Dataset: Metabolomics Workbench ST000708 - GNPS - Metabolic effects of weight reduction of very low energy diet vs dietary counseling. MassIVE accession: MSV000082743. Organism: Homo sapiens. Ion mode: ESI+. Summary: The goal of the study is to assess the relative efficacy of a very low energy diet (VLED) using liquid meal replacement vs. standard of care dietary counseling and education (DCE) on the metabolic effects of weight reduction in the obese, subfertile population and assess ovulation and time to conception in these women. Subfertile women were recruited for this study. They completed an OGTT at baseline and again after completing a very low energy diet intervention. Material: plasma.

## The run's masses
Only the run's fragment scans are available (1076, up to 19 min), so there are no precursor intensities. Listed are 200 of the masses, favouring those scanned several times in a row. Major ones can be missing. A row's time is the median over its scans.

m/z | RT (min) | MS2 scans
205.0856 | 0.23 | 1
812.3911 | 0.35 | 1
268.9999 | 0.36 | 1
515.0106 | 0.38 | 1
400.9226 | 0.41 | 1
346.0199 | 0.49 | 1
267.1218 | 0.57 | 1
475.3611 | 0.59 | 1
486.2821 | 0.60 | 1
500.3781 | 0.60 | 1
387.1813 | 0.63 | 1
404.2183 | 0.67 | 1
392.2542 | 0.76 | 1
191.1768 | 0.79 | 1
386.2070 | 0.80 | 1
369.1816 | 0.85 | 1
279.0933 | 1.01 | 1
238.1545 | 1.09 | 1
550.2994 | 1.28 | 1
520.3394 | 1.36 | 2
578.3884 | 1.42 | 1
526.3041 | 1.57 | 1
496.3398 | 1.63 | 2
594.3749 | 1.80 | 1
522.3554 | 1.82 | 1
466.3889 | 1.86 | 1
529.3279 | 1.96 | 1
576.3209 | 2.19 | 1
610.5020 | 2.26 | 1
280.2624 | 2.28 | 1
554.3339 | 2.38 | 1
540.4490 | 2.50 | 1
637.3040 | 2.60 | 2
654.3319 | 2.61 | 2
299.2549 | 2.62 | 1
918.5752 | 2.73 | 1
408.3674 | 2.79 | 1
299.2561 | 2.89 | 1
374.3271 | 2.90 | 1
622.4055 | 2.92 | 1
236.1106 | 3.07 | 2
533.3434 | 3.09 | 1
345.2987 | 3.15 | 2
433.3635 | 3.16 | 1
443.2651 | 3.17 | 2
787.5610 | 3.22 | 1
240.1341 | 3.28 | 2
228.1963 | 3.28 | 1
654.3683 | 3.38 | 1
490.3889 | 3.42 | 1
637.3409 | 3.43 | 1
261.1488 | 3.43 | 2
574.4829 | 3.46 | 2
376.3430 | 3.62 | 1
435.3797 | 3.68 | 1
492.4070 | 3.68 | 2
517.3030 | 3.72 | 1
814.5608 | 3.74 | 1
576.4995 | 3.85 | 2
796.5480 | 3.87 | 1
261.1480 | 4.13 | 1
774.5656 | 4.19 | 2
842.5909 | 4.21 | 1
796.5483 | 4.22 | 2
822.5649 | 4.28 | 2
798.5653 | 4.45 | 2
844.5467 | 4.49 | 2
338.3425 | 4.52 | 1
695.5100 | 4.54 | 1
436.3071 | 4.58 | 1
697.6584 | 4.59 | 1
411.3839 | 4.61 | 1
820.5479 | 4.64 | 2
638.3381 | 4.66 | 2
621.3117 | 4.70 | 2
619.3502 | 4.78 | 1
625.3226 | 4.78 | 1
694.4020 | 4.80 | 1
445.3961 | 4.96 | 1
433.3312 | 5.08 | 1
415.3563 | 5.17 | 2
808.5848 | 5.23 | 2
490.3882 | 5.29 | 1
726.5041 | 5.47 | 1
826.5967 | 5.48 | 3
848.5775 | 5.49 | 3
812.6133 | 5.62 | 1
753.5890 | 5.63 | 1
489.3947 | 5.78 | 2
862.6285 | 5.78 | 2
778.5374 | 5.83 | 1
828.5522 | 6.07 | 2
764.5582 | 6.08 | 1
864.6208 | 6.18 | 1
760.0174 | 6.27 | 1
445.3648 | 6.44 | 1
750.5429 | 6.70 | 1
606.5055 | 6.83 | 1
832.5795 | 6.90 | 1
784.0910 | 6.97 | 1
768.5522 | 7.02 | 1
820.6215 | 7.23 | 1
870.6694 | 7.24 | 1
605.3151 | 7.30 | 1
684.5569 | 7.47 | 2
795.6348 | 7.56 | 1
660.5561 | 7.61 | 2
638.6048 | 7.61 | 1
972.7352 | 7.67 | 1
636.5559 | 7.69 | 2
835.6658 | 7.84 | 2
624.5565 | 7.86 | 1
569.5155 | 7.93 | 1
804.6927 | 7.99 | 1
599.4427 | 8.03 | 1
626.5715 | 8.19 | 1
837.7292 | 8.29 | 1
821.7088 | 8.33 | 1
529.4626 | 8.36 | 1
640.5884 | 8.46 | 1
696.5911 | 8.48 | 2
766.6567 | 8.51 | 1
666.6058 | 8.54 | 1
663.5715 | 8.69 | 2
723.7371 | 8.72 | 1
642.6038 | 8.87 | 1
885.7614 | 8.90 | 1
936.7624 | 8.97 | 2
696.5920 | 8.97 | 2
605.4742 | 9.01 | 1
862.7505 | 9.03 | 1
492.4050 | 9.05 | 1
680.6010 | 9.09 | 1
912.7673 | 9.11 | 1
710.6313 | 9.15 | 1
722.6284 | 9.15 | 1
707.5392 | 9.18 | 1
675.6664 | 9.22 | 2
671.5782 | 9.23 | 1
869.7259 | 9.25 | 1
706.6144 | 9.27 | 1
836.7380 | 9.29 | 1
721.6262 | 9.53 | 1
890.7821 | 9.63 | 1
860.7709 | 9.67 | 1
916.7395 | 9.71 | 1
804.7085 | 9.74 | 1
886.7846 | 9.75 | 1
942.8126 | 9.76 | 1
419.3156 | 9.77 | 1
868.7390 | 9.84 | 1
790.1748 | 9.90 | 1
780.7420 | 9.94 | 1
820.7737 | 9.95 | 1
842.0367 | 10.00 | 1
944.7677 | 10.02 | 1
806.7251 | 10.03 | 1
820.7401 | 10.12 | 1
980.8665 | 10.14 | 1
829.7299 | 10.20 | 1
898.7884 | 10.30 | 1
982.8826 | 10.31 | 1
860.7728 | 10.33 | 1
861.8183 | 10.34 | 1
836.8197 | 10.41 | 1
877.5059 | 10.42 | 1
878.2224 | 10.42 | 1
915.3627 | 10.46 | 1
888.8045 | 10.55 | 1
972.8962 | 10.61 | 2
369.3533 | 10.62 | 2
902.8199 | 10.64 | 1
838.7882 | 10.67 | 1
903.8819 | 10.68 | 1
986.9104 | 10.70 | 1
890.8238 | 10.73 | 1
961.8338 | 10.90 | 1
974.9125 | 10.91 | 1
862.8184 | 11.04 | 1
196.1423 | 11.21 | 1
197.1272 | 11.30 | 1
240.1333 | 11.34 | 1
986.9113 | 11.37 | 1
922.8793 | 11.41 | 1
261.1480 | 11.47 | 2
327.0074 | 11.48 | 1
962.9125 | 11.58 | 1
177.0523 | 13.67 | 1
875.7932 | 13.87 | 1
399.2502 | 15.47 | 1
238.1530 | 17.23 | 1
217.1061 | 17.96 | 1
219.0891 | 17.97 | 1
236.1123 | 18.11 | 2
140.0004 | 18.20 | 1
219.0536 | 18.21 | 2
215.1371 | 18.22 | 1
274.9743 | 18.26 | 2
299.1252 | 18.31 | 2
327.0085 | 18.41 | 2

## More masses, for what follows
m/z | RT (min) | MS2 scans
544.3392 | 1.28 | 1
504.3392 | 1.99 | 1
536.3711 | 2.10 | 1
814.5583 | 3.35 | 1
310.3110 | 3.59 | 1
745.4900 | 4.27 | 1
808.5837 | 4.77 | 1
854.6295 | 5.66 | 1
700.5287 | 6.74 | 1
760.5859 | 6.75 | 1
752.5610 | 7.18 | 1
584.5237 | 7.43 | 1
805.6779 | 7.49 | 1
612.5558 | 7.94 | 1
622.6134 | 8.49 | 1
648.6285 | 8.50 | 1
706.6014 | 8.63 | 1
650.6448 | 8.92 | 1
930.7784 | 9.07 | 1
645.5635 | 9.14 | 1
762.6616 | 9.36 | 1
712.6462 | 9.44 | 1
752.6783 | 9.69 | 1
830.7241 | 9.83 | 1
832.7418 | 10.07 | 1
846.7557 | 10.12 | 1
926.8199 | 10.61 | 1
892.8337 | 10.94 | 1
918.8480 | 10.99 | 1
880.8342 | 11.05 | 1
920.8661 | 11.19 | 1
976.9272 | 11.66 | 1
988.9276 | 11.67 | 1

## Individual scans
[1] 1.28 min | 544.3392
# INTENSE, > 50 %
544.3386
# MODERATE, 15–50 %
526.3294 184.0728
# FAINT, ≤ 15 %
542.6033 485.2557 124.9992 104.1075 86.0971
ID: [M+H]+ of LPC 20:4, C28H50NO7P (rule-based lipid annotation).
Peaks:
- 104.1075 C5H14NO+
- 124.9992 C2H6O4P+
- 184.0728 C5H15NO4P+
- 526.3294 C28H49NO6P+ loss of H2O
- 544.3386 C28H51NO7P+ precursor

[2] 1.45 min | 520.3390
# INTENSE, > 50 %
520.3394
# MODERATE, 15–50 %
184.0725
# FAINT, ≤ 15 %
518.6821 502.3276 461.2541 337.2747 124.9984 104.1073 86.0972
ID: LPC 18:2, C26H50NO7P, [M+H]+; lysophosphatidylcholine by its class-specific fragments. The chain is known only by its carbons and double bonds.
Peaks:
- 86.0972 C5H12N+
- 104.1073 C5H14NO+
- 124.9984 C2H6O4P+
- 184.0725 C5H15NO4P+
- 502.3276 C26H49NO6P+ loss of H2O
- 520.3394 C26H51NO7P+ precursor

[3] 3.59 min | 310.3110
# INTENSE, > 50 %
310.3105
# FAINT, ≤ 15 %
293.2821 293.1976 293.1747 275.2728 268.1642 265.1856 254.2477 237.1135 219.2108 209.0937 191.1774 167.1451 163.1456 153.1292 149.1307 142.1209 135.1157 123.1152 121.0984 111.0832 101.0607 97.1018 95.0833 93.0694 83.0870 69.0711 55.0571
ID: Tentatively the lipid FA 20:1 amide (C20H39NO, [M+H]+).

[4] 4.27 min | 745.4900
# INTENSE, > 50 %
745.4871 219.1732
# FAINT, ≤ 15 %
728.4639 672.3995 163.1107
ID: Tentatively CC(C)(C)c1cc(Cn2c(=O)n(Cc3cc(C(C)(C)C)c(O)c(C(C)(C)C)c3)c(=O)n(Cc3cc(C(C)(C)C)c(O)c(C(C)(C)C)c3)c2=O)ccc1O (C44H61N3O6, [M+NH4]+). Likely class: Benzene and substituted derivatives.
Structure candidates for C44H61N3O6 [M+NH4]+, most likely first:
- 0.67 CC(C)(C)c1cc(Cn2c(=O)n(Cc3cc(C(C)(C)C)c(O)c(C(C)(C)C)c3)c(=O)n(Cc3cc(C(C)(C)C)c(O)c(C(C)(C)C)c3)c2=O)ccc1O
- 0.33 not listed
Peaks:
- 163.1107 C11H15O+
- 219.1732 C15H23O+
- 728.4639 C44H62N3O6+ loss of NH3
- 745.4871 C44H65N4O6+ precursor

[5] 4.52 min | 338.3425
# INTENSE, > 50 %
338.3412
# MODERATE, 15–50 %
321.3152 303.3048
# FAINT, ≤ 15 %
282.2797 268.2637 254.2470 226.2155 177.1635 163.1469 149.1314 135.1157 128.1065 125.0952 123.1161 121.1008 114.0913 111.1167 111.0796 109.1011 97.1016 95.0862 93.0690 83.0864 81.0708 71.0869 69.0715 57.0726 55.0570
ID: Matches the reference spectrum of FA 22:1 amide: C22H43NO, ion [M+H]+.
Peaks:
- 81.0708 C6H9+
- 83.0864 C6H11+
- 93.0690 C7H9+
- 95.0862 C7H11+
- 97.1016 C7H13+
- 109.1011 C8H13+
- 111.0796 C7H11O+
- 111.1167 C8H15+
- 114.0913 C6H12NO+
- 121.1008 C9H13+
- 123.1161 C9H15+
- 125.0952 C8H13O+
- 128.1065 C7H14NO+
- 135.1157 C10H15+
- 149.1314 C11H17+
- 163.1469 C12H19+
- 177.1635 C13H21+
- 226.2155 C14H28NO+
- 254.2470 C16H32NO+ loss of C6H12
- 268.2637 C17H34NO+ loss of C5H10
- 303.3048 C22H39+ loss of H2O + NH3
- 321.3152 C22H41O+ loss of NH3
- 338.3412 C22H44NO+ precursor

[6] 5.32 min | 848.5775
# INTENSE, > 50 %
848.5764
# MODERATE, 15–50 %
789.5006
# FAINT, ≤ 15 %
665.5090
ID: Probably PC 38:4;O, C46H84NO9P, as [M+Na]+.
Peaks:
- 789.5006 C43H75NaO9P+ loss of C3H9N
- 848.5764 C46H84NNaO9P+ precursor

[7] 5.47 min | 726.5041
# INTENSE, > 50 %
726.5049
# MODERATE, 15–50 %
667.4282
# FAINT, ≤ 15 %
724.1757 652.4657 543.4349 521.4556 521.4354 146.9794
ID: [M+Na]+ of PC 30:1, C38H74NO8P.
Peaks:
- 667.4282 C35H65NaO8P+ loss of C3H9N
- 726.5049 C38H74NNaO8P+ precursor

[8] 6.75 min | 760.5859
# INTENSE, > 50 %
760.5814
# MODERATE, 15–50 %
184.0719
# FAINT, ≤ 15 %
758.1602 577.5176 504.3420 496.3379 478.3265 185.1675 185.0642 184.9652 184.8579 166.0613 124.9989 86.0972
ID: Fragments are those of a phosphatidylcholine. Mass fits PC 34:1, C42H82NO8P, as [M+H]+.
Peaks:
- 86.0972 C5H12N+
- 124.9989 C2H6O4P+
- 184.0719 C5H15NO4P+
- 496.3379 C24H51NO7P+
- 504.3420 C26H51NO6P+
- 760.5814 C42H83NO8P+ precursor

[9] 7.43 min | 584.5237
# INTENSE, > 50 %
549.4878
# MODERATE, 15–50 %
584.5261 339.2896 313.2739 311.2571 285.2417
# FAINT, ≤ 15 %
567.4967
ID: DG 32:1, C35H66O5, [M+NH4]+; diacylglycerol by its class-specific fragments.
Peaks:
- 285.2417 C17H33O3+
- 311.2571 C19H35O3+
- 313.2739 C19H37O3+
- 339.2896 C21H39O3+
- 549.4878 C35H65O4+ loss of H2O + NH3
- 567.4967 C35H67O5+ loss of NH3
- 584.5261 C35H70NO5+ precursor

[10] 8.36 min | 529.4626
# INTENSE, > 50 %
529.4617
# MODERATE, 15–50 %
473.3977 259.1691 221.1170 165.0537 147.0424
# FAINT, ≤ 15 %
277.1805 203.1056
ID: [M+H]+ of C35H60O3; a weak lead is CCCCCCCCCCCCCCCCCCOC(=O)C=Cc1cc(C(C)(C)C)c(O)c(C(C)(C)C)c1 or something close to it.
Peaks:
- 147.0424 C9H7O2+
- 165.0537 C9H9O3+
- 203.1056 C13H15O2+
- 221.1170 C13H17O3+
- 259.1691 C17H23O2+
- 277.1805 C17H25O3+
- 473.3977 C31H53O3+ loss of C4H8
- 529.4617 C35H61O3+ precursor

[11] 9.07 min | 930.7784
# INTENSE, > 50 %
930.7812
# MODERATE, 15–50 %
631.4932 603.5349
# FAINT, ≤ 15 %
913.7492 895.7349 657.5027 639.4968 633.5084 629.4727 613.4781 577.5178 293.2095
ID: Level 3: C57H100O8 | [M+NH4]+ | TG 54:5;O2 or isomer.
Peaks:
- 293.2095 C18H29O3+
- 603.5349 C39H71O4+
- 631.4932 C39H67O6+
- 930.7812 C57H104NO8+ precursor

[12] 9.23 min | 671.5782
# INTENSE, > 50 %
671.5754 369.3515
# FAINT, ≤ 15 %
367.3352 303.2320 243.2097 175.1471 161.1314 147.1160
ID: Probably CE 20:5, C47H74O2, as [M+H]+.
Peaks:
- 147.1160 C11H15+
- 161.1314 C12H17+
- 303.2320 C20H31O2+
- 367.3352 C27H43+
- 369.3515 C27H45+
- 671.5754 C47H75O2+ precursor

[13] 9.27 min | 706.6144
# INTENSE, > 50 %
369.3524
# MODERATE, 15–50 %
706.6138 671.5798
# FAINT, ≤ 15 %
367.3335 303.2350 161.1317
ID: [M+NH4]+ of CE 20:4;O, C47H76O3.
Peaks:
- 367.3335 C27H43+
- 369.3524 C27H45+
- 706.6138 C47H80NO3+ precursor

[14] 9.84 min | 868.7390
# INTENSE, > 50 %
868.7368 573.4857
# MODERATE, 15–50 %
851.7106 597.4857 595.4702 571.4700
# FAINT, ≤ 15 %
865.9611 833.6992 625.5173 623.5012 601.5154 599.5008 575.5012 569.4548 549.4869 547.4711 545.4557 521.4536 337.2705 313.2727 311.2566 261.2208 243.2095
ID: [M+NH4]+ of TG 52:6, C55H94O6 (rule-based lipid annotation). Only the total of carbons and double bonds is known.
Peaks:
- 243.2095 C18H27+
- 261.2208 C18H29O+
- 311.2566 C19H35O3+
- 337.2705 C21H37O3+
- 521.4536 C33H61O4+
- 545.4557 C35H61O4+
- 547.4711 C35H63O4+
- 549.4869 C35H65O4+
- 569.4548 C37H61O4+
- 571.4700 C37H63O4+
- 573.4857 C37H65O4+
- 575.5012 C37H67O4+
- 595.4702 C39H63O4+
- 597.4857 C39H65O4+
- 599.5008 C39H67O4+
- 601.5154 C39H69O4+
- 623.5012 C41H67O4+
- 833.6992 C55H93O5+ loss of H2O + NH3
- 851.7106 C55H95O6+ loss of NH3
- 868.7368 C55H98NO6+ precursor

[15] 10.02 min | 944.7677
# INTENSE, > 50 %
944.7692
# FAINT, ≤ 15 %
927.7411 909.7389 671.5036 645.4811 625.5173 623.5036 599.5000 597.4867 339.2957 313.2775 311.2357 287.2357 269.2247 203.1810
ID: triacylglycerol; TG 58:10; C61H98O6; [M+NH4]+.
Peaks:
- 269.2247 C20H29+
- 287.2357 C20H31O+
- 313.2775 C22H35N+•
- 597.4867 C39H65O4+
- 599.5000 C39H67O4+
- 623.5036 C41H67O4+
- 625.5173 C41H69O4+
- 671.5036 C45H67O4+
- 927.7411 C61H99O6+ loss of NH3
- 944.7692 C61H102NO6+ precursor

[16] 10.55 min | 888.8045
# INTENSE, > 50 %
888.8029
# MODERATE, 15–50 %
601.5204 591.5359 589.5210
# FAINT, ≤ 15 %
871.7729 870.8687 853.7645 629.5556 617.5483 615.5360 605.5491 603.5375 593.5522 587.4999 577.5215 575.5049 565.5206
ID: Level 3: TG 53:3 | C56H102O6 | [M+NH4]+.
Peaks:
- 565.5206 C36H69O4+
- 575.5049 C37H67O4+
- 577.5215 C37H69O4+
- 587.4999 C38H67O4+
- 589.5210 C38H69O4+
- 591.5359 C38H71O4+
- 601.5204 C39H69O4+
- 603.5375 C39H71O4+
- 615.5360 C40H71O4+
- 871.7729 C56H103O6+ loss of NH3
- 888.8029 C56H106NO6+ precursor

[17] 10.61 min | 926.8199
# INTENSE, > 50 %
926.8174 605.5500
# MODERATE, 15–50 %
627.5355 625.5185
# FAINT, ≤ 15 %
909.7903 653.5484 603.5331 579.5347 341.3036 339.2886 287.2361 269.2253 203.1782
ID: triacylglycerol; TG 56:5; C59H104O6; [M+NH4]+. Only the total of carbons and double bonds is known.
Peaks:
- 203.1782 C15H23+
- 269.2253 C20H29+
- 287.2361 C20H31O+
- 339.2886 C21H39O3+
- 341.3036 C21H41O3+
- 603.5331 C39H71O4+
- 605.5500 C39H73O4+
- 625.5185 C41H69O4+
- 627.5355 C41H71O4+
- 653.5484 C43H73O4+
- 909.7903 C59H105O6+ loss of NH3
- 926.8174 C59H108NO6+ precursor

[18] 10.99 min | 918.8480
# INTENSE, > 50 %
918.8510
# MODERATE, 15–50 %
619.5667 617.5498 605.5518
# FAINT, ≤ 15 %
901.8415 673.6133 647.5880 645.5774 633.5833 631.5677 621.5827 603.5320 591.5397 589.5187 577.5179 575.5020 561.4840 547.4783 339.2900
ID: Level 3: TG 55:2 | C58H108O6 | [M+NH4]+.
Peaks:
- 575.5020 C37H67O4+
- 577.5179 C37H69O4+
- 589.5187 C38H69O4+
- 603.5320 C39H71O4+
- 605.5518 C39H73O4+
- 617.5498 C40H73O4+
- 619.5667 C40H75O4+
- 621.5827 C40H77O4+
- 631.5677 C41H75O4+
- 645.5774 C42H77O4+
- 673.6133 C44H81O4+
- 918.8510 C58H112NO6+ precursor

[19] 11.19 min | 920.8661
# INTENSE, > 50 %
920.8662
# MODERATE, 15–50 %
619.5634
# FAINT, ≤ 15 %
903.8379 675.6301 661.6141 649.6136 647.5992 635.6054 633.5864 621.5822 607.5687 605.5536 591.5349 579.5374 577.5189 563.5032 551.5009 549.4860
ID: triacylglycerol; TG 55:1; C58H110O6; [M+NH4]+.
Peaks:
- 549.4860 C35H65O4+
- 551.5009 C35H67O4+
- 563.5032 C36H67O4+
- 577.5189 C37H69O4+
- 579.5374 C37H71O4+
- 591.5349 C38H71O4+
- 607.5687 C39H75O4+
- 619.5634 C40H75O4+
- 621.5822 C40H77O4+
- 647.5992 C42H79O4+
- 649.6136 C42H81O4+
- 661.6141 C43H81O4+
- 675.6301 C44H83O4+
- 920.8662 C58H114NO6+ precursor

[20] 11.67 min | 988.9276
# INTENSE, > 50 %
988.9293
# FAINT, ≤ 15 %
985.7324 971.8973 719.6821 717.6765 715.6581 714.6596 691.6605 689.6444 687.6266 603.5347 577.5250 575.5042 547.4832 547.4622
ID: Lipid: TG 60:2 (C63H118O6, [M+NH4]+).
Peaks:
- 575.5042 C37H67O4+
- 603.5347 C39H71O4+
- 687.6266 C45H83O4+
- 689.6444 C45H85O4+
- 691.6605 C45H87O4+
- 715.6581 C47H87O4+
- 717.6765 C47H89O4+
- 971.8973 C63H119O6+ loss of NH3
- 988.9293 C63H122NO6+ precursor

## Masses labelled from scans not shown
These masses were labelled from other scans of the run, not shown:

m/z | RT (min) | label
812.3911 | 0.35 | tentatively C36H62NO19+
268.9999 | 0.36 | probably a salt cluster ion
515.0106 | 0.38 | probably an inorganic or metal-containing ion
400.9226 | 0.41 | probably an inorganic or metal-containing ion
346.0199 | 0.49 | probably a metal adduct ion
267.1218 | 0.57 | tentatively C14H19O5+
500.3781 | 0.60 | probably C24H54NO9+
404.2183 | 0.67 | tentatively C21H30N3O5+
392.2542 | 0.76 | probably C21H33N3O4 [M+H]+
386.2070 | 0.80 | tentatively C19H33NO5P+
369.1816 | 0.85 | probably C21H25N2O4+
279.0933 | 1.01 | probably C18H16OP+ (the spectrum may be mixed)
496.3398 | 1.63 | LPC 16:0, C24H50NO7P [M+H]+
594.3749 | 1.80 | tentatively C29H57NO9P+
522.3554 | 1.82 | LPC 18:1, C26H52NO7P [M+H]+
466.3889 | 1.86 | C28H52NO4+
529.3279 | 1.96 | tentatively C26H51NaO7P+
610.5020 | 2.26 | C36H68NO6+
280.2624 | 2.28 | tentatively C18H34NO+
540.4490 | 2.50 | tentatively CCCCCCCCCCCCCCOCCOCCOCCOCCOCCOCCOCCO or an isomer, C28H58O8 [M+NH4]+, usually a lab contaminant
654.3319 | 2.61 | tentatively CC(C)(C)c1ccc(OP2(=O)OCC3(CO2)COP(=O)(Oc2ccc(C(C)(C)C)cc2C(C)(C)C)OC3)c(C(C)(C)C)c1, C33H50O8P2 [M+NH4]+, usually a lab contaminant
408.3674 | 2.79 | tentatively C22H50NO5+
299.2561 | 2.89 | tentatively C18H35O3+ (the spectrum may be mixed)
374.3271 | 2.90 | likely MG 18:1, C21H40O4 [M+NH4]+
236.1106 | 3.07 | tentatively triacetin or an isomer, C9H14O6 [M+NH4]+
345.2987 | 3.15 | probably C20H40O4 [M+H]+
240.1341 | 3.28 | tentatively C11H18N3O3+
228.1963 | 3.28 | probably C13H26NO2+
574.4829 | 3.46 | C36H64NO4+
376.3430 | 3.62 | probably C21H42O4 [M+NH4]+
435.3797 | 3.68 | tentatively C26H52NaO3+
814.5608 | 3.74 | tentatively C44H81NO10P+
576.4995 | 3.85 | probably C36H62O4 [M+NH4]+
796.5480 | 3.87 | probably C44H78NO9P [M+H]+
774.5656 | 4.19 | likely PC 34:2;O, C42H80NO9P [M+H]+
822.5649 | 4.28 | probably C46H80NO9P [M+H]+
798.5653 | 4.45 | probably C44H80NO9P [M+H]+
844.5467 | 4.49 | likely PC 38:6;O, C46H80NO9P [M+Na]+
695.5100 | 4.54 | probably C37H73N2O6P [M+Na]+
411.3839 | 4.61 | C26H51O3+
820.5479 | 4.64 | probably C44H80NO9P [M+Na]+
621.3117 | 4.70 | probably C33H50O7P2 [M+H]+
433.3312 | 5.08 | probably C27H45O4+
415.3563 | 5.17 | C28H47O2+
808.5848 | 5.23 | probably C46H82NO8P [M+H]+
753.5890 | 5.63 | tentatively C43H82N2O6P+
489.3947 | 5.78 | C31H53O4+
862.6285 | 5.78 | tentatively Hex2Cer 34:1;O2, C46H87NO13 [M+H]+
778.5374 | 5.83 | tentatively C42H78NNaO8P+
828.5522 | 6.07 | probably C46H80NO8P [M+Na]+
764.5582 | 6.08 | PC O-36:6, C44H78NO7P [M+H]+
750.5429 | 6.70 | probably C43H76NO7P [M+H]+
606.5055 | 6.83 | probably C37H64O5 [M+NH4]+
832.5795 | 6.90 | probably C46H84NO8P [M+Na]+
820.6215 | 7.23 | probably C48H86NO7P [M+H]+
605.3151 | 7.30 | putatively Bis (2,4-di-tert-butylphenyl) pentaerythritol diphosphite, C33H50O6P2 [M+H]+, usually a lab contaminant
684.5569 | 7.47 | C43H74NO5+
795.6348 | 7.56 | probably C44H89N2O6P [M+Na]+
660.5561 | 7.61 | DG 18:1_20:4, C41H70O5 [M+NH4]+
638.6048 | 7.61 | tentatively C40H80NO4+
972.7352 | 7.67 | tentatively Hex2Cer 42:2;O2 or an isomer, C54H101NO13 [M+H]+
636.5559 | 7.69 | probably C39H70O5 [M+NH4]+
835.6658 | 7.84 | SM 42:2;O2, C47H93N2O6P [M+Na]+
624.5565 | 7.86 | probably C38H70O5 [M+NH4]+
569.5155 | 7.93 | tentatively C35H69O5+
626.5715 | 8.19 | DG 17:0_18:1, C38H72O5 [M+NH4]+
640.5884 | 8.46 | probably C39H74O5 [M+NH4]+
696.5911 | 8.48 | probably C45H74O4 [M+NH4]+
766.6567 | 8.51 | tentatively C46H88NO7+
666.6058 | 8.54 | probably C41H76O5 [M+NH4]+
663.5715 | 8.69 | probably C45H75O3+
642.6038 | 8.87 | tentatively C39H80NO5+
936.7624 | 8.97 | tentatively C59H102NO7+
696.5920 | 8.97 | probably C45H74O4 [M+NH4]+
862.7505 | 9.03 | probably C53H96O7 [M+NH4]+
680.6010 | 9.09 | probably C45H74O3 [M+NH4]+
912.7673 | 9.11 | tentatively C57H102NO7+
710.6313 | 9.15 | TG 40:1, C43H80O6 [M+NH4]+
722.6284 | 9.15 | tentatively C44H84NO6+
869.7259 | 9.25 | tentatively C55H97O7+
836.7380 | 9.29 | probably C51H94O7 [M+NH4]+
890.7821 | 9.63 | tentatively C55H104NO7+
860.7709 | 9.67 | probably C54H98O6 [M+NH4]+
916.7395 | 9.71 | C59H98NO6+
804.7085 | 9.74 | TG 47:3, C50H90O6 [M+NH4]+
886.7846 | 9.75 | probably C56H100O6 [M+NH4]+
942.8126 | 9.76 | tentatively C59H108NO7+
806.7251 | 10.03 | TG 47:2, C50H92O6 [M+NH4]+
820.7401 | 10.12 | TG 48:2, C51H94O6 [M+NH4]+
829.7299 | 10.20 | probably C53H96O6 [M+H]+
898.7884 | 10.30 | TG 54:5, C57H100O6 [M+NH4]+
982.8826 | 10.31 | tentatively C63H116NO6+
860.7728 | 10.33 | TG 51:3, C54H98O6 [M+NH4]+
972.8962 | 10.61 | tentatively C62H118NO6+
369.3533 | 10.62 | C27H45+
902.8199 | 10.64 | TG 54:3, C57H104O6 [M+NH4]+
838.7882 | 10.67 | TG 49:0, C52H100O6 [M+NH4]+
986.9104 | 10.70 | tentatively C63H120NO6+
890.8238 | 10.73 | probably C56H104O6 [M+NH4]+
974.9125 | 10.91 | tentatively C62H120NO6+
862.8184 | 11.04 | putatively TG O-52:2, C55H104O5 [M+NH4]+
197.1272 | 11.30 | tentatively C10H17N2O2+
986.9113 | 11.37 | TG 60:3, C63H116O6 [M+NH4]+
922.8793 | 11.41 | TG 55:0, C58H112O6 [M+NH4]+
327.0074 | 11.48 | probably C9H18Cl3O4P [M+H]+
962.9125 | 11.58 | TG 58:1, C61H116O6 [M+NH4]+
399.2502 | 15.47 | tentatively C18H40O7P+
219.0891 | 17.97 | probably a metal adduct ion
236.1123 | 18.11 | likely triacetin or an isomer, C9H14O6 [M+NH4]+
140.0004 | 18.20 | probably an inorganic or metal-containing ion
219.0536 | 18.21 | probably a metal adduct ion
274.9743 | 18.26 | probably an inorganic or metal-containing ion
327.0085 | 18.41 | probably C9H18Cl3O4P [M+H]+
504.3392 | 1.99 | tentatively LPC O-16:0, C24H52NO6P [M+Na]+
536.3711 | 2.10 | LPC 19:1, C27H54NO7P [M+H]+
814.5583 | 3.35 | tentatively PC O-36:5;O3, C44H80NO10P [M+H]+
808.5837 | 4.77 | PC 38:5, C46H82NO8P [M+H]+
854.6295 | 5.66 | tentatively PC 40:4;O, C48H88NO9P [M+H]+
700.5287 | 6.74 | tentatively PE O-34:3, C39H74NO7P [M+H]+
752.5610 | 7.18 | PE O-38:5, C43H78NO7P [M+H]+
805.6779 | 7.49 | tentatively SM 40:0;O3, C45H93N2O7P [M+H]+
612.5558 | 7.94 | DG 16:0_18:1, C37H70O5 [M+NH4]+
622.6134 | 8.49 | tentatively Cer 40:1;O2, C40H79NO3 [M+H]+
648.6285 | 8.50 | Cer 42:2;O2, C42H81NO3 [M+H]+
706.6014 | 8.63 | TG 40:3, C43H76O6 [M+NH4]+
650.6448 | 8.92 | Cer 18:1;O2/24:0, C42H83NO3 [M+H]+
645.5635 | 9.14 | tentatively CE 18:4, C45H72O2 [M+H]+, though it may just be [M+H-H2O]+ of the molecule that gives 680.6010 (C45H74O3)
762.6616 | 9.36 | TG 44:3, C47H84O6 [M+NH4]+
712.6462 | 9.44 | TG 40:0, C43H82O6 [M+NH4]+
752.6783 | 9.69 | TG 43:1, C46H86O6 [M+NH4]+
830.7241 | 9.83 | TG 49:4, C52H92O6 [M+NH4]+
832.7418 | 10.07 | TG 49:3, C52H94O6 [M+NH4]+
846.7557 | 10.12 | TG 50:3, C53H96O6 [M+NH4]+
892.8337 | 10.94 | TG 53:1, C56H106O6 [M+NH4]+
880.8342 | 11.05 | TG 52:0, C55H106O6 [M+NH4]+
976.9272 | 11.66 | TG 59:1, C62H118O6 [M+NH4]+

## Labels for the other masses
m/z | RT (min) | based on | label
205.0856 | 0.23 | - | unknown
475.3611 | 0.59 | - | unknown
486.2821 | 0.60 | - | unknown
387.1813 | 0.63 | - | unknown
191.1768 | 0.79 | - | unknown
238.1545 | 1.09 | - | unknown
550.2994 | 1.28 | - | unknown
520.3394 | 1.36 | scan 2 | LPC 18:2, C26H50NO7P [M+H]+
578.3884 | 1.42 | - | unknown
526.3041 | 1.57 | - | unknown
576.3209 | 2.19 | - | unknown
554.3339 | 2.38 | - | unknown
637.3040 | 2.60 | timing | probably [M+H]+ of the molecule that gives 654.3319 (C33H50O8P2), usually a lab contaminant
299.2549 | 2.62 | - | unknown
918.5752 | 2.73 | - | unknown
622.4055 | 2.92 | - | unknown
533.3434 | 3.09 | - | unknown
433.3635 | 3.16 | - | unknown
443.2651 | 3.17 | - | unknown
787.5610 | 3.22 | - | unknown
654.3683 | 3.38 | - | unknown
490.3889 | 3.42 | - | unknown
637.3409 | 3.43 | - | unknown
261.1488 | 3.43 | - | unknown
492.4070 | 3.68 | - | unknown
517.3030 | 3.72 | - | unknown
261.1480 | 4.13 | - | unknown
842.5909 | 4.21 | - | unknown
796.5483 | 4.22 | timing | probably [M+Na]+ of the molecule that gives 774.5656 (likely PC 34:2;O)
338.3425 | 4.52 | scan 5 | putatively FA 22:1 amide, C22H43NO [M+H]+, usually a lab contaminant
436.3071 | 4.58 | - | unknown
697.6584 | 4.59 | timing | probably [2M+Na]+ of the molecule that gives 338.3425 (putatively FA 22:1 amide), usually a lab contaminant
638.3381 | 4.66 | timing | probably [M+NH4]+ of the molecule that gives 621.3117 (C33H50O7P2)
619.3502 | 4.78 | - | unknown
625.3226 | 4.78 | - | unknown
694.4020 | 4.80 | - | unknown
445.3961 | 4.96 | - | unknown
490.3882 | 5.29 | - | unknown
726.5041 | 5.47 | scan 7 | PC 30:1, C38H74NO8P [M+Na]+
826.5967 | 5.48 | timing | probably [M+H]+ of the molecule that gives 848.5775 (likely PC 38:4;O)
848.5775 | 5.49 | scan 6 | likely PC 38:4;O, C46H84NO9P [M+Na]+
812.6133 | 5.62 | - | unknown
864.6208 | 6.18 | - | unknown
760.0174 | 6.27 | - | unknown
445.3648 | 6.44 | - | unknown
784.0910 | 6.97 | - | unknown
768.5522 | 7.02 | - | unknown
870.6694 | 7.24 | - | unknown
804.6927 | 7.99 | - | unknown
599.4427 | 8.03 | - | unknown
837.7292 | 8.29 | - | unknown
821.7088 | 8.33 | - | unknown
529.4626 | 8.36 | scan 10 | tentatively CCCCCCCCCCCCCCCCCCOC(=O)C=Cc1cc(C(C)(C)C)c(O)c(C(C)(C)C)c1 or an isomer, C35H60O3 [M+H]+, usually a lab contaminant
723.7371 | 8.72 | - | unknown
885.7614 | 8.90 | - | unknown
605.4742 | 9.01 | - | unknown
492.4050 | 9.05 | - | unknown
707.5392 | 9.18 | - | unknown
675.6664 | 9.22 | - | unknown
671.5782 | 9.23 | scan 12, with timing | likely CE 20:5, C47H74O2 [M+H]+, though it may just be [M+H-H2O]+ of the molecule that gives 706.6144 (CE 20:4;O)
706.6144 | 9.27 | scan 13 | CE 20:4;O, C47H76O3 [M+NH4]+
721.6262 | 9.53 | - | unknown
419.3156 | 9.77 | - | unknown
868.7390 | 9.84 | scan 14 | TG 52:6, C55H94O6 [M+NH4]+
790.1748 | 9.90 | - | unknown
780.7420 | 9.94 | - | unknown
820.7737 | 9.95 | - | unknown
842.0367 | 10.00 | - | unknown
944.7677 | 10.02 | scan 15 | TG 58:10, C61H98O6 [M+NH4]+
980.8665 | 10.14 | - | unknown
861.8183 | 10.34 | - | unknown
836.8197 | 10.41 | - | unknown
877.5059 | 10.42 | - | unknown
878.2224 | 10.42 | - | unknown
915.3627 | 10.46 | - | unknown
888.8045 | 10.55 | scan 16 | TG 53:3, C56H102O6 [M+NH4]+
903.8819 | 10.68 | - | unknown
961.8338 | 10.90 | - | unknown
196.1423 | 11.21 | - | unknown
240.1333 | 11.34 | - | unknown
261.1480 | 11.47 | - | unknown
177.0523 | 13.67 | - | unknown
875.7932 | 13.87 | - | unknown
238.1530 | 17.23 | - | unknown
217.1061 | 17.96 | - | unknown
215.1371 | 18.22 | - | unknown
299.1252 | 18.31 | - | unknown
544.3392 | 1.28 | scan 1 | LPC 20:4, C28H50NO7P [M+H]+
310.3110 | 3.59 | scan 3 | tentatively FA 20:1 amide, C20H39NO [M+H]+
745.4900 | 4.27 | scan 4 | tentatively CC(C)(C)c1cc(Cn2c(=O)n(Cc3cc(C(C)(C)C)c(O)c(C(C)(C)C)c3)c(=O)n(Cc3cc(C(C)(C)C)c(O)c(C(C)(C)C)c3)c2=O)ccc1O, C44H61N3O6 [M+NH4]+, usually a lab contaminant
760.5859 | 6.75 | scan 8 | PC 34:1, C42H82NO8P [M+H]+
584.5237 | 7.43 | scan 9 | DG 32:1, C35H66O5 [M+NH4]+
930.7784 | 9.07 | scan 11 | tentatively TG 54:5;O2 or an isomer, C57H100O8 [M+NH4]+
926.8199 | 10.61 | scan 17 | TG 56:5, C59H104O6 [M+NH4]+
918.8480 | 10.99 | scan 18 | TG 55:2, C58H108O6 [M+NH4]+
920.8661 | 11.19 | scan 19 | TG 55:1, C58H110O6 [M+NH4]+
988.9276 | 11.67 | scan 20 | TG 60:2, C63H118O6 [M+NH4]+

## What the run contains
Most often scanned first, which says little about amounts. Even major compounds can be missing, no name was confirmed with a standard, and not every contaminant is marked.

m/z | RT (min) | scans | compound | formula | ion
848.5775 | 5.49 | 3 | likely PC 38:4;O | C46H84NO9P | [M+Na]+
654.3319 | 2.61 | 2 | tentatively CC(C)(C)c1ccc(OP2(=O)OCC3(CO2)COP(=O)(Oc2ccc(C(C)(C)C)cc2C(C)(C)C)OC3)c(C(C)(C)C)c1, usually a lab contaminant | C33H50O8P2 | [M+NH4]+
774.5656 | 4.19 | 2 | likely PC 34:2;O | C42H80NO9P | [M+H]+
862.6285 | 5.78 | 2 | tentatively Hex2Cer 34:1;O2 | C46H87NO13 | [M+H]+
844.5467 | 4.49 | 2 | likely PC 38:6;O | C46H80NO9P | [M+Na]+
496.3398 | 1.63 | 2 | LPC 16:0 | C24H50NO7P | [M+H]+
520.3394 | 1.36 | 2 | LPC 18:2 | C26H50NO7P | [M+H]+
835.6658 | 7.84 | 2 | SM 42:2;O2 | C47H93N2O6P | [M+Na]+
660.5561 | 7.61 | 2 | DG 18:1_20:4 | C41H70O5 | [M+NH4]+
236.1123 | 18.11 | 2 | likely triacetin or an isomer | C9H14O6 | [M+NH4]+
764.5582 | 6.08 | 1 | PC O-36:6 | C44H78NO7P | [M+H]+
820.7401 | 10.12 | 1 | TG 48:2 | C51H94O6 | [M+NH4]+
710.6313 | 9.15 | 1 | TG 40:1 | C43H80O6 | [M+NH4]+
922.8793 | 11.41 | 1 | TG 55:0 | C58H112O6 | [M+NH4]+
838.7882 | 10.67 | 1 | TG 49:0 | C52H100O6 | [M+NH4]+
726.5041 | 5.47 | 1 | PC 30:1 | C38H74NO8P | [M+Na]+
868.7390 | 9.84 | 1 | TG 52:6 | C55H94O6 | [M+NH4]+
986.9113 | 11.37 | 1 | TG 60:3 | C63H116O6 | [M+NH4]+
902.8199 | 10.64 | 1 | TG 54:3 | C57H104O6 | [M+NH4]+
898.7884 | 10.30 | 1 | TG 54:5 | C57H100O6 | [M+NH4]+
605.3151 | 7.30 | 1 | putatively Bis (2,4-di-tert-butylphenyl) pentaerythritol diphosphite, usually a lab contaminant | C33H50O6P2 | [M+H]+
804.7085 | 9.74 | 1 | TG 47:3 | C50H90O6 | [M+NH4]+
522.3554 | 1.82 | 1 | LPC 18:1 | C26H52NO7P | [M+H]+
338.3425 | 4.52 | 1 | putatively FA 22:1 amide, usually a lab contaminant | C22H43NO | [M+H]+
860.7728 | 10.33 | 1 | TG 51:3 | C54H98O6 | [M+NH4]+
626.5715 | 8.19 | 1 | DG 17:0_18:1 | C38H72O5 | [M+NH4]+
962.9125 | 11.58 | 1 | TG 58:1 | C61H116O6 | [M+NH4]+
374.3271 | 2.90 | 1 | likely MG 18:1 | C21H40O4 | [M+NH4]+
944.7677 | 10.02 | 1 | TG 58:10 | C61H98O6 | [M+NH4]+
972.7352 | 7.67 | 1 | tentatively Hex2Cer 42:2;O2 or an isomer | C54H101NO13 | [M+H]+
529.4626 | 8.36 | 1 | tentatively CCCCCCCCCCCCCCCCCCOC(=O)C=Cc1cc(C(C)(C)C)c(O)c(C(C)(C)C)c1 or an isomer, usually a lab contaminant | C35H60O3 | [M+H]+
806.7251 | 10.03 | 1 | TG 47:2 | C50H92O6 | [M+NH4]+
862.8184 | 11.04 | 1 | putatively TG O-52:2 | C55H104O5 | [M+NH4]+
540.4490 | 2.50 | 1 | tentatively CCCCCCCCCCCCCCOCCOCCOCCOCCOCCOCCOCCO or an isomer, usually a lab contaminant | C28H58O8 | [M+NH4]+
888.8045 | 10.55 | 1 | TG 53:3 | C56H102O6 | [M+NH4]+
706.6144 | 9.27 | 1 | CE 20:4;O | C47H76O3 | [M+NH4]+
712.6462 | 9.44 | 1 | TG 40:0 | C43H82O6 | [M+NH4]+
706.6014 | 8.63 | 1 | TG 40:3 | C43H76O6 | [M+NH4]+
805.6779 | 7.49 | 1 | tentatively SM 40:0;O3 | C45H93N2O7P | [M+H]+
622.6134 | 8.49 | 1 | tentatively Cer 40:1;O2 | C40H79NO3 | [M+H]+
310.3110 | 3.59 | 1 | tentatively FA 20:1 amide | C20H39NO | [M+H]+
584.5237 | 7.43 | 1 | DG 32:1 | C35H66O5 | [M+NH4]+
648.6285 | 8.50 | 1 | Cer 42:2;O2 | C42H81NO3 | [M+H]+
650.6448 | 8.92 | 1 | Cer 18:1;O2/24:0 | C42H83NO3 | [M+H]+
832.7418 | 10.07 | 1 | TG 49:3 | C52H94O6 | [M+NH4]+
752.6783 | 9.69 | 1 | TG 43:1 | C46H86O6 | [M+NH4]+
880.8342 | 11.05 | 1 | TG 52:0 | C55H106O6 | [M+NH4]+
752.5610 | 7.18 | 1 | PE O-38:5 | C43H78NO7P | [M+H]+
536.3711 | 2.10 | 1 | LPC 19:1 | C27H54NO7P | [M+H]+
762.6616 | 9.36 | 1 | TG 44:3 | C47H84O6 | [M+NH4]+
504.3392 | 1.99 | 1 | tentatively LPC O-16:0 | C24H52NO6P | [M+Na]+
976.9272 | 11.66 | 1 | TG 59:1 | C62H118O6 | [M+NH4]+
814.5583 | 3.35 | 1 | tentatively PC O-36:5;O3 | C44H80NO10P | [M+H]+
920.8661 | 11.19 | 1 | TG 55:1 | C58H110O6 | [M+NH4]+
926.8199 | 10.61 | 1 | TG 56:5 | C59H104O6 | [M+NH4]+
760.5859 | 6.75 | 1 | PC 34:1 | C42H82NO8P | [M+H]+
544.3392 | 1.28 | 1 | LPC 20:4 | C28H50NO7P | [M+H]+
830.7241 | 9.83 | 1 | TG 49:4 | C52H92O6 | [M+NH4]+
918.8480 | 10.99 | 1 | TG 55:2 | C58H108O6 | [M+NH4]+
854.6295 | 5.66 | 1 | tentatively PC 40:4;O | C48H88NO9P | [M+H]+
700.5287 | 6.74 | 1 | tentatively PE O-34:3 | C39H74NO7P | [M+H]+
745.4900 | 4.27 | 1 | tentatively CC(C)(C)c1cc(Cn2c(=O)n(Cc3cc(C(C)(C)C)c(O)c(C(C)(C)C)c3)c(=O)n(Cc3cc(C(C)(C)C)c(O)c(C(C)(C)C)c3)c2=O)ccc1O, usually a lab contaminant | C44H61N3O6 | [M+NH4]+
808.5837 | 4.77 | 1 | PC 38:5 | C46H82NO8P | [M+H]+
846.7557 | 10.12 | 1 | TG 50:3 | C53H96O6 | [M+NH4]+
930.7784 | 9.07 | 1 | tentatively TG 54:5;O2 or an isomer | C57H100O8 | [M+NH4]+
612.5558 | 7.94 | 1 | DG 16:0_18:1 | C37H70O5 | [M+NH4]+
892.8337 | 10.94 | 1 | TG 53:1 | C56H106O6 | [M+NH4]+
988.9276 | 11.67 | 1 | TG 60:2 | C63H118O6 | [M+NH4]+